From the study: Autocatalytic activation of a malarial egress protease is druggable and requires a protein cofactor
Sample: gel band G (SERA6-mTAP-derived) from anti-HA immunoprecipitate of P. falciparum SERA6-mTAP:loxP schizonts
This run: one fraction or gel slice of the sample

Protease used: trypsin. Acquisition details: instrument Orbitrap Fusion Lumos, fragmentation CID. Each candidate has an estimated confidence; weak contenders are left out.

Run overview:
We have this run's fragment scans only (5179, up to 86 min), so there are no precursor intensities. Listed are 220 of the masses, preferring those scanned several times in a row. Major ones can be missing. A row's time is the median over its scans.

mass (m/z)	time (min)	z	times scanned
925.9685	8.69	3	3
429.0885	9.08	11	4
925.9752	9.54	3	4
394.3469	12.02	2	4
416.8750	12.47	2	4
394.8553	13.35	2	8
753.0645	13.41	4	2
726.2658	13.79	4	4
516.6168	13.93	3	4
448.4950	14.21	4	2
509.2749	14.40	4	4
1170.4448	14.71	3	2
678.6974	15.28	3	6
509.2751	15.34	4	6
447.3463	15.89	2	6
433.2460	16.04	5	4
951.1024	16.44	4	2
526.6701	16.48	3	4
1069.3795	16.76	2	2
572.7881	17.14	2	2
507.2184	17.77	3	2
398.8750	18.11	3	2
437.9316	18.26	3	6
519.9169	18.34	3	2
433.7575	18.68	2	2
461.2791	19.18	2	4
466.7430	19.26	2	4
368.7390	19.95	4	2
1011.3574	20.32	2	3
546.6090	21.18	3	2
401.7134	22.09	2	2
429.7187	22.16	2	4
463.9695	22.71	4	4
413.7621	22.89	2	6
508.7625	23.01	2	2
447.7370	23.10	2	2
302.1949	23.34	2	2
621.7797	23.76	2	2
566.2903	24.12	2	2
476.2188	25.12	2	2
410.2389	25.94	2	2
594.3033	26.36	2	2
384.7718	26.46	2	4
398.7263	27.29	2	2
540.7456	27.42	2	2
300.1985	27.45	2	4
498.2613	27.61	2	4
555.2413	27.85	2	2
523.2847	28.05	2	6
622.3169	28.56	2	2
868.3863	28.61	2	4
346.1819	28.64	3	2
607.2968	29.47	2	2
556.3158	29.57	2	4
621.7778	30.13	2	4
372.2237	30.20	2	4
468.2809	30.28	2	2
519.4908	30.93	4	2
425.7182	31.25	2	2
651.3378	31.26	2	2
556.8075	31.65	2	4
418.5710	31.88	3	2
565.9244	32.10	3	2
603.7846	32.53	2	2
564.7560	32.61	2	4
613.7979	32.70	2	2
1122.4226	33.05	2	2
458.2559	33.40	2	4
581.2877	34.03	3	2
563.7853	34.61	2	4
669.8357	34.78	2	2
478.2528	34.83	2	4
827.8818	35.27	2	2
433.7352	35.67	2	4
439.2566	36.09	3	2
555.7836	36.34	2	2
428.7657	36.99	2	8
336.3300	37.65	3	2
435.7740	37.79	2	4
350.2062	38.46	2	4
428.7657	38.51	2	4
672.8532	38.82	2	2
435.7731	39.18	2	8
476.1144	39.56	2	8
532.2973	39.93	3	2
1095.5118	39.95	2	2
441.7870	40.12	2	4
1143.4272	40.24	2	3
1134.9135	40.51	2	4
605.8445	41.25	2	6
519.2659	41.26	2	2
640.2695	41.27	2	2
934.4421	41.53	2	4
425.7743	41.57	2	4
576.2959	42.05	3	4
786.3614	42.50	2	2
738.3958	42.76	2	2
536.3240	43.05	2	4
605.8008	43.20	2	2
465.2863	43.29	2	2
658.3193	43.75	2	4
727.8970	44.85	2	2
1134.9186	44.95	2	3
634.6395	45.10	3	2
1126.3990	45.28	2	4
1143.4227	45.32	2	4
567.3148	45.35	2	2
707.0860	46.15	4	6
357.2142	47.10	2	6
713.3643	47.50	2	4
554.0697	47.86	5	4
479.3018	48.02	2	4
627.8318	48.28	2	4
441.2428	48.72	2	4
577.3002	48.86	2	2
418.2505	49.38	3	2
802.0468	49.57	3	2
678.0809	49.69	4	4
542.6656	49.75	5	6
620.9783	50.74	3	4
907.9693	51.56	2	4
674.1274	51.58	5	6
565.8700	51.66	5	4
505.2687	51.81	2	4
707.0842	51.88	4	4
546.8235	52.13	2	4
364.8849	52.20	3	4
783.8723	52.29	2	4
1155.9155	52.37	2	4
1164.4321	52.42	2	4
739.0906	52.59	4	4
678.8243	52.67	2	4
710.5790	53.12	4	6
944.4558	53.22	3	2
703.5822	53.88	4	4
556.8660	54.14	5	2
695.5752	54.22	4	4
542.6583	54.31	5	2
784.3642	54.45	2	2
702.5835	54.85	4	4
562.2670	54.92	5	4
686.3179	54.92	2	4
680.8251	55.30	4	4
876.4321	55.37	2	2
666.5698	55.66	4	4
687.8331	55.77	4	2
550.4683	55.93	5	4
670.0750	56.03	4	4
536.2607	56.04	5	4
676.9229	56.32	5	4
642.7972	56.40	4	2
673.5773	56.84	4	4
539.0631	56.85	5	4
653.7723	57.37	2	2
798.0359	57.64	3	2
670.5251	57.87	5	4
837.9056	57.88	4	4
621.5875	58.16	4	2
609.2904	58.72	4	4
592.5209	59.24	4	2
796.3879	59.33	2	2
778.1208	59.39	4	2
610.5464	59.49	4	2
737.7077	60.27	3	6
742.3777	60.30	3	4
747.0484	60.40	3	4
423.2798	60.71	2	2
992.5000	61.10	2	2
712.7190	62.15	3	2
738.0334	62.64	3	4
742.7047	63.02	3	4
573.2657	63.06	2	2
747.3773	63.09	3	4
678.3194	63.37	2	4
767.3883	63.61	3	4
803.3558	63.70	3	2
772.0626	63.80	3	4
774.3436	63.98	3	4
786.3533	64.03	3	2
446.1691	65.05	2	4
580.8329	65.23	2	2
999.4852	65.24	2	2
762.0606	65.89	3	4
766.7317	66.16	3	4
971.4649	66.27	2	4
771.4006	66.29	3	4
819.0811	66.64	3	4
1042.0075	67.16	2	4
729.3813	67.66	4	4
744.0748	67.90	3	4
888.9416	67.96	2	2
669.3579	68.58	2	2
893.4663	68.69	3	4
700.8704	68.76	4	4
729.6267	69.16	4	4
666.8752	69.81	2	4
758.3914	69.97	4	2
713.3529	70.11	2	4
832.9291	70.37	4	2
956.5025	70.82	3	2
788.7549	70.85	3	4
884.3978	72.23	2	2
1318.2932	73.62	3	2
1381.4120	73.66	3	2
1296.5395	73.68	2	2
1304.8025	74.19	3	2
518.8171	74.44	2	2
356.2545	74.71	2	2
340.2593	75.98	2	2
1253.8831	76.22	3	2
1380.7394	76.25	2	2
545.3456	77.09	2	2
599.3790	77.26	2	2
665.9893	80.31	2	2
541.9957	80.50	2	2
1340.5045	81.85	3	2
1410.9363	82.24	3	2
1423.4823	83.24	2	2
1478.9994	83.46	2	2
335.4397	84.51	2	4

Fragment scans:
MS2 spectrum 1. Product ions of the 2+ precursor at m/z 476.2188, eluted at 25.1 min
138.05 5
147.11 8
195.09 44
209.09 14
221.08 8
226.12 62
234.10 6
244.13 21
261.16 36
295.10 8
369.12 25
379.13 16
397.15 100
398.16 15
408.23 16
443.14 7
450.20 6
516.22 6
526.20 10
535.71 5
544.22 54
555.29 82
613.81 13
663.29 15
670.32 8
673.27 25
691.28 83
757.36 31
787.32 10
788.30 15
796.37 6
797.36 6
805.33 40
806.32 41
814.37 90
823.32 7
Rank 1: HGSDFFNK [99%]
From: Eukaryotic translation initiation factor 3 subunit M (PF3D7_0418200, Q8I1Q5)
Explained peaks: 147.11 (y1); 261.16 (y2); 408.23 (y3); 555.29 (y4); 670.32 (y5); 757.36 (y6); 814.37 (y7); 195.09 (b2); 397.15 (b4); 544.22 (b5); 691.28 (b6); 805.33 (b7); 244.13 (y2-NH3); 796.37 (y7-H2O); 379.13 (b4-H2O); 526.20 (b5-H2O); 673.27 (b6-H2O); 788.30 (b7-NH3); 516.22 (a5); 663.29 (a6)

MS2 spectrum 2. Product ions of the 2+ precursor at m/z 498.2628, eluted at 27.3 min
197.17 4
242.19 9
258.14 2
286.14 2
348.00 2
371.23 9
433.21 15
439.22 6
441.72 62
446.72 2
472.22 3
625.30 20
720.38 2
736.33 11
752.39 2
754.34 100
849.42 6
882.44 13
Rank 1: IKEWYEK [99%]
From: Keratin, type I cytoskeletal 10 (KRT10, P13645, Homo sapiens) (or a close relative), a common contaminant
Explained peaks: 439.22 (y3); 625.30 (y4); 754.34 (y5); 882.44 (y6); 441.72 (y6²⁺); 242.19 (b2); 371.23 (b3); 720.38 (b5); 849.42 (b6); 258.14 (y2-H2O); 736.33 (y5-H2O); 433.21 (y6-NH3²⁺)

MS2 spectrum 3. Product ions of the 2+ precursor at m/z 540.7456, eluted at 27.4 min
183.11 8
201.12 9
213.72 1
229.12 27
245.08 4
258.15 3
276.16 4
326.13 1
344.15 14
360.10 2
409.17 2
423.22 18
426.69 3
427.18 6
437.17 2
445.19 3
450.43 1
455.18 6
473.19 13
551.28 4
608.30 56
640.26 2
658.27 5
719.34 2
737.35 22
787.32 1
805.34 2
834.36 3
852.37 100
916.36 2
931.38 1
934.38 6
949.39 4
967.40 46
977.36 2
Rank 1: IDDEGQFEK [99%]
From: Nucleoplasmin-like domain-containing protein (PF3D7_0813300, C0H4U4)
Explained peaks: 276.16 (y2); 423.22 (y3); 551.28 (y4); 608.30 (y5); 737.35 (y6); 852.37 (y7); 426.69 (y7²⁺); 967.40 (y8); 229.12 (b2); 344.15 (b3); 473.19 (b4); 658.27 (b6); 805.34 (b7); 934.38 (b8); 258.15 (y2-H2O); 719.34 (y6-H2O); 834.36 (y7-H2O); 949.39 (y8-H2O); 326.13 (b3-H2O); 455.18 (b4-H2O); 640.26 (b6-H2O); 787.32 (b7-H2O); 916.36 (b8-H2O); 201.12 (a2); 445.19 (a4); 245.08 (int. DE); 360.10 (int. DDE)

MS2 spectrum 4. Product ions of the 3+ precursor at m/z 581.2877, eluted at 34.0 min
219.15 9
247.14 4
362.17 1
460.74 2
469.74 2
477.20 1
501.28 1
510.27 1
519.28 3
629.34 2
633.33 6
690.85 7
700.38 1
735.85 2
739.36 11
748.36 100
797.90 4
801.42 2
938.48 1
Rank 1: FVDDVEVHTAQTQPR [99%]
Explained peaks: 501.28 (y4); 629.34 (y5); 700.38 (y6); 801.42 (y7); 938.48 (y8); 469.74 (y8²⁺); 519.28 (y9²⁺); 633.33 (y11²⁺); 690.85 (y12²⁺); 748.36 (y13²⁺); 797.90 (y14²⁺); 247.14 (b2); 362.17 (b3); 477.20 (b4); 735.85 (b13²⁺); 460.74 (y8-H2O²⁺); 510.27 (y9-H2O²⁺); 739.36 (y13-H2O²⁺); 219.15 (a2)

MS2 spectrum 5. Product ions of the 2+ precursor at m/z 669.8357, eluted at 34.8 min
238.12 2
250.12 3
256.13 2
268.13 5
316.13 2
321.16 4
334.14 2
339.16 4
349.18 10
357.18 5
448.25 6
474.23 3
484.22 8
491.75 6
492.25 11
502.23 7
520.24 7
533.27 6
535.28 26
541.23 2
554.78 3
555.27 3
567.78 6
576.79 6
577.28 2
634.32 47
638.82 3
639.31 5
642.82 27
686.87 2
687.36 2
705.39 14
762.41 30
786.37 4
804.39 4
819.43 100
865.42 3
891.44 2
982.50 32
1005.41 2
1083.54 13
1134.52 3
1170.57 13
Rank 1: APSTYGGGLSVSSR [99%]
From: Keratin, type I cytoskeletal 16 (KRT16, P08779, Homo sapiens) (or a close relative), a common contaminant
Explained peaks: 349.18 (y3); 448.25 (y4); 535.28 (y5); 705.39 (y7); 762.41 (y8); 819.43 (y9); 982.50 (y10); 491.75 (y10²⁺); 1083.54 (y11); 1170.57 (y12); 634.32 (y13²⁺); 256.13 (b3); 357.18 (b4); 520.24 (b5); 804.39 (b9); 533.27 (y11-H2O²⁺); 576.79 (y12-H2O²⁺); 577.28 (y12-NH3²⁺); 238.12 (b3-H2O); 339.16 (b4-H2O); 502.23 (b5-H2O); 786.37 (b9-H2O); 492.25 (a5)

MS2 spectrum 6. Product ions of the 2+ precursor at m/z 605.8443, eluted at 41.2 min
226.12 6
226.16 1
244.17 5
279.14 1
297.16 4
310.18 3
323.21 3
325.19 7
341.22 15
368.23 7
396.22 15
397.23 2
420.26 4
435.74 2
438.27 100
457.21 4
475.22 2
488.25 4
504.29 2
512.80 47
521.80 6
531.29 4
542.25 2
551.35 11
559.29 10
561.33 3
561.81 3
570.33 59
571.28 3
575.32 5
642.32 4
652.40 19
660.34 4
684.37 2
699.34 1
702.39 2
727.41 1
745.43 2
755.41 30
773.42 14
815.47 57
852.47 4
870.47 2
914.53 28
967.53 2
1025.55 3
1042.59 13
Rank 1: APQVYTIPPPK [99%]
Explained peaks: 244.17 (y2); 341.22 (y3); 438.27 (y4); 551.35 (y5); 652.40 (y6); 815.47 (y7); 914.53 (y8); 1042.59 (y9); 521.80 (y9²⁺); 570.33 (y10²⁺); 297.16 (b3); 396.22 (b4); 559.29 (b5); 660.34 (b6); 773.42 (b7); 870.47 (b8); 967.53 (b9); 226.16 (y2-H2O); 323.21 (y3-H2O); 420.26 (y4-H2O); 512.80 (y9-H2O²⁺); 561.33 (y10-H2O²⁺); 561.81 (y10-NH3²⁺); 279.14 (b3-H2O); 642.32 (b6-H2O); 755.41 (b7-H2O); 368.23 (a4); 531.29 (a5); 745.43 (a7); 226.12 (int. PQ); 325.19 (int. PQV); 488.25 (int. PQVY); 702.39 (int. PQVYTI)

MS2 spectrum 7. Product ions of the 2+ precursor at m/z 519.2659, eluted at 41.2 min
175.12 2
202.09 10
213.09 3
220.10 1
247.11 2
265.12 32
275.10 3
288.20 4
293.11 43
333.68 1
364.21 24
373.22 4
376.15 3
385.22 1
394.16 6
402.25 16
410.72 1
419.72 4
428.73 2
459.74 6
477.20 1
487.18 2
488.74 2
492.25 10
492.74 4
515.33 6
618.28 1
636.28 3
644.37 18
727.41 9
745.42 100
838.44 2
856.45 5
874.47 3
Rank 1: YETELNLR [99%]
From: Keratin, type I cytoskeletal 14 (KRT14, P02533, Homo sapiens) (or a close relative), a common contaminant
Explained peaks: 175.12 (y1); 288.20 (y2); 402.25 (y3); 515.33 (y4); 644.37 (y5); 745.42 (y6); 373.22 (y6²⁺); 874.47 (y7); 293.11 (b2); 394.16 (b3); 636.28 (b5); 385.22 (y3-NH3); 727.41 (y6-H2O); 364.21 (y6-H2O²⁺); 856.45 (y7-H2O); 428.73 (y7-H2O²⁺); 275.10 (b2-H2O); 376.15 (b3-H2O); 618.28 (b5-H2O); 265.12 (a2)

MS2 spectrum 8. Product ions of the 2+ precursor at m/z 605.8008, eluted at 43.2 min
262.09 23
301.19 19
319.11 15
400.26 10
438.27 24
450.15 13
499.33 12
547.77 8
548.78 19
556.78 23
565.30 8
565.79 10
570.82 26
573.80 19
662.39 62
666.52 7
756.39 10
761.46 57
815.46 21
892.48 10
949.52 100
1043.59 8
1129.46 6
Rank 1: NM[+15.9949]GMVYVVGPK [99%]
From: DNA/RNA-binding protein ALBA4 (ALBA4, A0A5K1K8Y8)
Explained peaks: 301.19 (y3); 400.26 (y4); 499.33 (y5); 662.39 (y6); 761.46 (y7); 949.52 (y9); 548.78 (y10²⁺); 262.09 (b2); 319.11 (b3); 450.15 (b4); 573.80 (parent-CH4SO²⁺)

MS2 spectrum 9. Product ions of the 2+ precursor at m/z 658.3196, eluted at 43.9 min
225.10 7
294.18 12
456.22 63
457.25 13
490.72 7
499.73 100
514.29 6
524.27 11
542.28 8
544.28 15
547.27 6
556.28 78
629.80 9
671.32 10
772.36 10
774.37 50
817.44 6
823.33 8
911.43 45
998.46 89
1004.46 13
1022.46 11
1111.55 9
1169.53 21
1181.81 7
Rank 1: GFISHETSYFK [99%]
From: Serine-repeat antigen protein 6 (SERA6, Q9TY96)
Explained peaks: 294.18 (y2); 457.25 (y3); 544.28 (y4); 774.37 (y6); 911.43 (y7); 456.22 (y7²⁺); 998.46 (y8); 499.73 (y8²⁺); 1111.55 (y9); 556.28 (y9²⁺); 671.32 (b6); 772.36 (b7); 1022.46 (b9); 1169.53 (b10); 490.72 (y8-H2O²⁺); 547.27 (y9-H2O²⁺); 1004.46 (b9-H2O); 225.10 (int. SH)

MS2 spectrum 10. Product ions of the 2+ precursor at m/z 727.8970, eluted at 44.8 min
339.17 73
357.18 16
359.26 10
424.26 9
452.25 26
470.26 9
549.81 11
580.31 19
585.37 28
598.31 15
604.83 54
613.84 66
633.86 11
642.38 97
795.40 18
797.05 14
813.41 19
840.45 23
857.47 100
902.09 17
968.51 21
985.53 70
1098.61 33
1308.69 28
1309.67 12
Rank 1: EVQLQQSGPELVK [99%]
Explained peaks: 359.26 (y3); 585.37 (y5); 642.38 (y6); 857.47 (y8); 985.53 (y9); 1098.61 (y10); 549.81 (y10²⁺); 613.84 (y11²⁺); 357.18 (b3); 470.26 (b4); 598.31 (b5); 813.41 (b7); 1308.69 (b12); 840.45 (y8-NH3); 968.51 (y9-NH3); 604.83 (y11-H2O²⁺); 339.17 (b3-H2O); 452.25 (b4-H2O); 580.31 (b5-H2O); 795.40 (b7-H2O)

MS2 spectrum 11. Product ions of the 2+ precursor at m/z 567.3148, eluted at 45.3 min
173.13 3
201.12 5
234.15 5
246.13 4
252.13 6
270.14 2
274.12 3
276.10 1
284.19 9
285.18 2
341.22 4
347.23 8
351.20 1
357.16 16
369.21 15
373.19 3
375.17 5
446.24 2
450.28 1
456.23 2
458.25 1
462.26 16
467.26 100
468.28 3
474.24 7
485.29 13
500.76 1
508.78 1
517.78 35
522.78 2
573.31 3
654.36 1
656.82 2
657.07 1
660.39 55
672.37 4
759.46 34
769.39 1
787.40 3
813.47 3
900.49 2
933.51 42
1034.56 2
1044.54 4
Rank 1: VTC[+71.0371]VVVDISK [90%]
Explained peaks: 234.15 (y2); 347.23 (y3); 462.26 (y4); 660.39 (y6); 759.46 (y7); 933.51 (y8); 467.26 (y8²⁺); 1034.56 (y9); 517.78 (y9²⁺); 201.12 (b2); 375.17 (b3); 474.24 (b4); 573.31 (b5); 672.37 (b6); 787.40 (b7); 900.49 (b8); 458.25 (y8-H2O²⁺); 508.78 (y9-H2O²⁺); 357.16 (b3-H2O); 456.23 (b4-H2O); 654.36 (b6-H2O); 769.39 (b7-H2O); 173.13 (a2); 446.24 (a4); 246.13 (int. C[+71.0371]V-CO); 274.12 (int. C[+71.0371]V); 276.10 (int. TC[+71.0371]); 373.19 (int. C[+71.0371]VV)

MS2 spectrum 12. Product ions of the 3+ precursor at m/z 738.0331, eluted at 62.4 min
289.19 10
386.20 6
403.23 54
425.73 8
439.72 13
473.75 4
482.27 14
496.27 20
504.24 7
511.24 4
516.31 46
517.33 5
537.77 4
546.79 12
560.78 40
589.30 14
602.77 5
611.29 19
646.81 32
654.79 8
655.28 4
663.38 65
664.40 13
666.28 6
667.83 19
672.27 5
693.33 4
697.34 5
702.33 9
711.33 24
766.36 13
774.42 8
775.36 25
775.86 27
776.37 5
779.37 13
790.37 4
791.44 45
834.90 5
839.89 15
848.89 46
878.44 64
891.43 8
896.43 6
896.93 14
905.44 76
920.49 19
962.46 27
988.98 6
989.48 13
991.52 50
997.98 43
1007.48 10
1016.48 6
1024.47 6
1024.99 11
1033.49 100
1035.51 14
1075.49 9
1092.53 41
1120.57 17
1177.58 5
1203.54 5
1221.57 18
Rank 1: LGEHNIDVLEGN[+0.9840]EQFINAAK [98%]
From: Trypsin (P00761, Sus scrofa), a common contaminant
Explained peaks: 289.19 (y3); 403.23 (y4); 516.31 (y5); 663.38 (y6); 791.44 (y7); 920.49 (y8); 1035.51 (y9); 1092.53 (y10); 1221.57 (y11); 611.29 (y11²⁺); 667.83 (y12²⁺); 779.37 (b7); 878.44 (b8); 439.72 (b8²⁺); 991.52 (b9); 496.27 (b9²⁺); 1120.57 (b10); 560.78 (b10²⁺); 1177.58 (b11); 589.30 (b11²⁺); 646.81 (b12²⁺); 711.33 (b13²⁺); 775.36 (b14²⁺); 848.89 (b15²⁺); 905.44 (b16²⁺); 962.46 (b17²⁺); 997.98 (b18²⁺); 1033.49 (b19²⁺); 386.20 (y4-NH3); 774.42 (y7-NH3); 537.77 (y10-H2O²⁺); 602.77 (y11-NH3²⁺); 702.33 (b13-H2O²⁺); 766.36 (b14-H2O²⁺); 839.89 (b15-H2O²⁺); 896.43 (b16-H2O²⁺); 896.93 (b16-NH3²⁺); 775.86 (b14²⁺ iso1)

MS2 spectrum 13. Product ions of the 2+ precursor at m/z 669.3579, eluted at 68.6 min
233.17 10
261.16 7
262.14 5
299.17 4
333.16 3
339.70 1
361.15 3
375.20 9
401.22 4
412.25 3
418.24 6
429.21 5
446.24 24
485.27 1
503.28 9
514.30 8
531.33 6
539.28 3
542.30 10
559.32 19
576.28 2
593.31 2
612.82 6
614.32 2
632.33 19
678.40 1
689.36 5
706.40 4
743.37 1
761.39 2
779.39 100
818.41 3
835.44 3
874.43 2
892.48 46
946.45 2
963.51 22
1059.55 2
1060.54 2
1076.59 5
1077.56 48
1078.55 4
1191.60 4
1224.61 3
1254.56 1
Rank 1: IFNAIFEQIDK [99%]
From: Merozoite surface protein MSA180 (PF3D7_1014100, Q8IJQ4)
Explained peaks: 262.14 (y2); 503.28 (y4); 632.33 (y5); 779.39 (y6); 892.48 (y7); 963.51 (y8); 1077.56 (y9); 539.28 (y9²⁺); 612.82 (y10²⁺); 261.16 (b2); 375.20 (b3); 446.24 (b4); 559.32 (b5); 706.40 (b6); 835.44 (b7); 1076.59 (b9); 1191.60 (b10); 485.27 (y4-H2O); 614.32 (y5-H2O); 761.39 (y6-H2O); 1060.54 (y9-NH3); 429.21 (b4-NH3); 542.30 (b5-NH3); 689.36 (b6-NH3); 818.41 (b7-NH3); 1059.55 (b9-NH3); 233.17 (a2); 418.24 (a4); 531.33 (a5); 678.40 (a6); 299.17 (int. NAI); 333.16 (int. FNA)

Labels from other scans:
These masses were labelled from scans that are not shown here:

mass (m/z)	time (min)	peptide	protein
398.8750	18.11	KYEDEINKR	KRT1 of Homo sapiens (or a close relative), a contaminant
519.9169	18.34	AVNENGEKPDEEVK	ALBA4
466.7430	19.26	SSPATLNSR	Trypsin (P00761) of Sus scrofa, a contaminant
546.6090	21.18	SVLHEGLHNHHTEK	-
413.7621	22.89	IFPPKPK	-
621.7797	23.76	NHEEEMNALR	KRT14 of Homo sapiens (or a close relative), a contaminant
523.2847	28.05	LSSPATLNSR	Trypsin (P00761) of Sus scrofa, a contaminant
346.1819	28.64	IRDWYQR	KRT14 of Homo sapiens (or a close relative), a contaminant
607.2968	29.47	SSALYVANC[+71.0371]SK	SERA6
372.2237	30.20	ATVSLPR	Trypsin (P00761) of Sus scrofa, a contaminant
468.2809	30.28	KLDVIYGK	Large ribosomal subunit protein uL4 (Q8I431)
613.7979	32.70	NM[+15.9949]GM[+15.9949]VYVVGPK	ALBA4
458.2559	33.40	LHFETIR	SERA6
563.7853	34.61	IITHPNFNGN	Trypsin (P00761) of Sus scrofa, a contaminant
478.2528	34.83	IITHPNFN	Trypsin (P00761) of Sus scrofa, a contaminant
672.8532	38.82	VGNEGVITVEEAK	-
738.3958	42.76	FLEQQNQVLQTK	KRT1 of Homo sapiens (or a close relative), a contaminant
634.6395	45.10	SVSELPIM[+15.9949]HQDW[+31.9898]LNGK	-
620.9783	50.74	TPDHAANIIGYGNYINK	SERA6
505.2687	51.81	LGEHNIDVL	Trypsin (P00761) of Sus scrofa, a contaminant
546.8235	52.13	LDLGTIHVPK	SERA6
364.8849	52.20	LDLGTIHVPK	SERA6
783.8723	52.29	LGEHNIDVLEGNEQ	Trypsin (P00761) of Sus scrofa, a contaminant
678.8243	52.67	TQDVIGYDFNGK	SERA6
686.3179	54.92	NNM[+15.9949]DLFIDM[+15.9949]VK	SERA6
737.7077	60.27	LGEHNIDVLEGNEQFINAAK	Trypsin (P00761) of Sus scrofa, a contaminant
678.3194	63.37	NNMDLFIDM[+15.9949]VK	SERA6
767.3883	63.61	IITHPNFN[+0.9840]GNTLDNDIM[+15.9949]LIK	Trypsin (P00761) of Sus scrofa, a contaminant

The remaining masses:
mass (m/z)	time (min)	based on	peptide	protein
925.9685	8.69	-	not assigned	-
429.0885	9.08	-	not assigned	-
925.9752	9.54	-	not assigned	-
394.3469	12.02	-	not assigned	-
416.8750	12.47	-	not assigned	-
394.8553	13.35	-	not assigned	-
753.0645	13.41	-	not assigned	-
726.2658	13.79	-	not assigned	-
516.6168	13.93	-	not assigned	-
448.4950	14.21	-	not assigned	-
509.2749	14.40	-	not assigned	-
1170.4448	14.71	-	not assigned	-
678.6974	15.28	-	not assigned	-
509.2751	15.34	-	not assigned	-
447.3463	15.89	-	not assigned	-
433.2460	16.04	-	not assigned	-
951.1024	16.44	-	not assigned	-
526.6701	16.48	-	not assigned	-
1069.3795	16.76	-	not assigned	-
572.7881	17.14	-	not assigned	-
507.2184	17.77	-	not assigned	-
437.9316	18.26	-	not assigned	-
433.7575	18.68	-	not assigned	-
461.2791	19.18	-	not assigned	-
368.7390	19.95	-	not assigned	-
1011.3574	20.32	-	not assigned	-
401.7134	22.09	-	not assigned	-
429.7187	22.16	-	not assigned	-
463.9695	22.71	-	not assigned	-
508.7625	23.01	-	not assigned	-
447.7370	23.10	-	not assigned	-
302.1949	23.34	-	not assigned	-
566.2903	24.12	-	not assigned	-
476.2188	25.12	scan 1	HGSDFFNK	Eukaryotic translation initiation factor 3 subunit M (Q8I1Q5)
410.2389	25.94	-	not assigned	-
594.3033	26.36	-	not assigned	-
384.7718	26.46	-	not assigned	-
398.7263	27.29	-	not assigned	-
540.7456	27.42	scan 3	IDDEGQFEK	Nucleoplasmin-like domain-containing protein (C0H4U4)
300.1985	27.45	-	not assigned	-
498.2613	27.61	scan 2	IKEWYEK	KRT10 of Homo sapiens (or a close relative), a contaminant
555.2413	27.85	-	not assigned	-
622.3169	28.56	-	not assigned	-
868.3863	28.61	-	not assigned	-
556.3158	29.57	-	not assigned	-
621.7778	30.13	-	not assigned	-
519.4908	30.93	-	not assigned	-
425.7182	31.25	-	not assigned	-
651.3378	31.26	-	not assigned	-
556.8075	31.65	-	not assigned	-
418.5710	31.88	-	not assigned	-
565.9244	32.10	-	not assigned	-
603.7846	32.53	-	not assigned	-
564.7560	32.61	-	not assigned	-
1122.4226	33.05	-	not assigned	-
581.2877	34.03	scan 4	FVDDVEVHTAQTQPR	-
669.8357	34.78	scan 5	APSTYGGGLSVSSR	KRT16 of Homo sapiens (or a close relative), a contaminant
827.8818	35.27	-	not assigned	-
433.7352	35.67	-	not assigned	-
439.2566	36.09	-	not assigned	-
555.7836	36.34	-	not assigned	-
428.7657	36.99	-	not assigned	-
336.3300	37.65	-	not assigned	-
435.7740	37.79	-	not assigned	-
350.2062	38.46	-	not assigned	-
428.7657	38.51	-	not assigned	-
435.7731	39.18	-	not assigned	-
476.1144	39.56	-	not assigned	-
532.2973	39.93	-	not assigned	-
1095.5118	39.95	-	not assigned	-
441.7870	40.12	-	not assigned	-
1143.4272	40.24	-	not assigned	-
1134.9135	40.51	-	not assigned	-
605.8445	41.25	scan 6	APQVYTIPPPK	-
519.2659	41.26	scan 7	YETELNLR	KRT14 of Homo sapiens (or a close relative), a contaminant
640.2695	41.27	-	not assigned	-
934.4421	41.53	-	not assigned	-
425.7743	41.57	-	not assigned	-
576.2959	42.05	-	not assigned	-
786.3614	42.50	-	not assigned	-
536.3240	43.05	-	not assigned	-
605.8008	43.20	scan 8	NM[+15.9949]GMVYVVGPK	ALBA4
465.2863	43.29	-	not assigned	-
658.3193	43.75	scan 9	GFISHETSYFK	SERA6
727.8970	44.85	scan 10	EVQLQQSGPELVK	-
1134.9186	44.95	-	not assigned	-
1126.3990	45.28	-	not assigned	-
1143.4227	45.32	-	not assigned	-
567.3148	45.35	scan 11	VTC[+71.0371]VVVDISK	-
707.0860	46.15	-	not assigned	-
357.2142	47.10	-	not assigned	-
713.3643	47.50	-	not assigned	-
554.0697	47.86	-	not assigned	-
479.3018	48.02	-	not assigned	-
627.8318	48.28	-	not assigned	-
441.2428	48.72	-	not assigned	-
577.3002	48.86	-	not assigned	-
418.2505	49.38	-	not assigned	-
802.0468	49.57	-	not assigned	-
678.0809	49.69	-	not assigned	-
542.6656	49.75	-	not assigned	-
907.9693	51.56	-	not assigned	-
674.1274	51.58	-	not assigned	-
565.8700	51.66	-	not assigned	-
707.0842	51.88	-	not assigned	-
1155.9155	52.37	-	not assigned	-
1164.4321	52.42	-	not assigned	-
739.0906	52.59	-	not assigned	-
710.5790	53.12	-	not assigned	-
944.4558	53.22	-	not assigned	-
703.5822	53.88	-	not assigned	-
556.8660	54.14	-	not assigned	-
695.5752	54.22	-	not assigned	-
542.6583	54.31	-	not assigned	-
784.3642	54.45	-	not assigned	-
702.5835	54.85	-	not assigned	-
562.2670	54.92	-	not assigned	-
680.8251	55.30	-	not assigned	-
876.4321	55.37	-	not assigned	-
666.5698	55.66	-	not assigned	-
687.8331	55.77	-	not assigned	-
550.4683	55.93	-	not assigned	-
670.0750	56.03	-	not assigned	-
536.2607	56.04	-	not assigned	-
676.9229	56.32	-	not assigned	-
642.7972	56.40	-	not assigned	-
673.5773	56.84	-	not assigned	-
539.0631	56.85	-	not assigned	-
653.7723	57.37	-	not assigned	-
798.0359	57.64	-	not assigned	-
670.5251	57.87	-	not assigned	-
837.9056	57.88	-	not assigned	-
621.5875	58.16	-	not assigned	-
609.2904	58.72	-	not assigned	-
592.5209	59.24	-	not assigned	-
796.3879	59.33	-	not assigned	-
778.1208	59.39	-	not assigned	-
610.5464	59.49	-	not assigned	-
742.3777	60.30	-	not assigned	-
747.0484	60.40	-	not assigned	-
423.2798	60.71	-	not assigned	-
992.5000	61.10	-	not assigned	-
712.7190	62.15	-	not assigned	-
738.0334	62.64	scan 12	LGEHNIDVLEGN[+0.9840]EQFINAAK	Trypsin (P00761) of Sus scrofa, a contaminant
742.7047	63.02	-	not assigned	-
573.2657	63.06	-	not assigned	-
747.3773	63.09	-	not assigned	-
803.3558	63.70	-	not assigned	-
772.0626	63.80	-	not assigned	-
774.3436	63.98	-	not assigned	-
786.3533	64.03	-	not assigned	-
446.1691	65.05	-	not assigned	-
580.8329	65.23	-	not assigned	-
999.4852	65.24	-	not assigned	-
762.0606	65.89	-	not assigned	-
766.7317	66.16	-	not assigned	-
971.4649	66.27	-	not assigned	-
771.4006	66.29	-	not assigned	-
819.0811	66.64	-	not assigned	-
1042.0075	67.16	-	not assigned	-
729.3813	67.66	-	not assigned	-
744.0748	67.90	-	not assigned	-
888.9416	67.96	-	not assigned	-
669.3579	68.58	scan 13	IFNAIFEQIDK	Merozoite surface protein MSA180 (Q8IJQ4)
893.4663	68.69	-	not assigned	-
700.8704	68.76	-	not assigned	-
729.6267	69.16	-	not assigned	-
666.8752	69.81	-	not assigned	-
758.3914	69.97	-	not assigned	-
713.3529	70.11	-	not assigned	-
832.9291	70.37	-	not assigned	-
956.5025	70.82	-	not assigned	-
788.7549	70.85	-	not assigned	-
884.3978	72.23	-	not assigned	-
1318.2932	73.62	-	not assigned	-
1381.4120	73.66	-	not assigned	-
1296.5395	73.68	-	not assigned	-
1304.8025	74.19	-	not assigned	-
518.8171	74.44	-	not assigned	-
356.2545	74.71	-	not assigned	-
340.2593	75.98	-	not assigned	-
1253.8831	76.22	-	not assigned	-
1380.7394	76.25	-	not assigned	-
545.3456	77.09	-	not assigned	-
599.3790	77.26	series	likely an ethoxylated polymer, one of a series with steps of C2H4O	-
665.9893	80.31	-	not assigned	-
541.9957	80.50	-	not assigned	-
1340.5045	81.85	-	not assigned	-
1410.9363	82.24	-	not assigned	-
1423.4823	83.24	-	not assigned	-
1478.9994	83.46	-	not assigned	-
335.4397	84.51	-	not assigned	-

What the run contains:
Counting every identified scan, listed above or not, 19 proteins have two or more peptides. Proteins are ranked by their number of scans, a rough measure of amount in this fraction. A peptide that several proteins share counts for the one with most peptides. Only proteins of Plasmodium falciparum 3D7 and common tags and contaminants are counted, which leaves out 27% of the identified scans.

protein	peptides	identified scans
Trypsin (P00761, Sus scrofa), a common contaminant	51	203
Serine-repeat antigen protein 6 (SERA6, Q9TY96)	36	111
60S ribosomal protein L3 (PF3D7_1027800, Q8IJC6)	23	54
Merozoite surface protein MSA180 (PF3D7_1014100, Q8IJQ4)	26	52
Keratin, type I cytoskeletal 14 (KRT14, P02533, Homo sapiens), a common contaminant	20	43
DNA/RNA-binding protein ALBA4 (ALBA4, A0A5K1K8Y8)	15	38
Keratin, type II cytoskeletal 1 (KRT1, P04264, Homo sapiens), a common contaminant	18	36
Large ribosomal subunit protein uL4 (PF3D7_0507100, Q8I431)	15	35
Actin-1 (ACT1, Q8I4X0)	15	30
Keratin, type I cytoskeletal 10 (KRT10, P13645, Homo sapiens), a common contaminant	15	29
Eukaryotic translation initiation factor 3 subunit M (PF3D7_0418200, Q8I1Q5)	12	23
Keratin, type II cytoskeletal 2 epidermal (KRT2, P35908, Homo sapiens), a common contaminant	11	21
Keratin, type I cytoskeletal 9 (KRT9, P35527, Homo sapiens), a common contaminant	10	20
Nucleoplasmin-like domain-containing protein (PF3D7_0813300, C0H4U4)	10	20
Keratin, type I cytoskeletal 16 (KRT16, P08779, Homo sapiens), a common contaminant	9	20
Merozoite surface protein 3 (PF3D7_1035400, Q8IJ55)	4	7
Keratin, type II cytoskeletal 6A (KRT6A, P02538, Homo sapiens), a common contaminant	2	4
Albumin (ALB, P02769, Bos taurus), a common contaminant	2	3
Merozoite surface protein 1 (MSP1, Q8I0U8)	2	2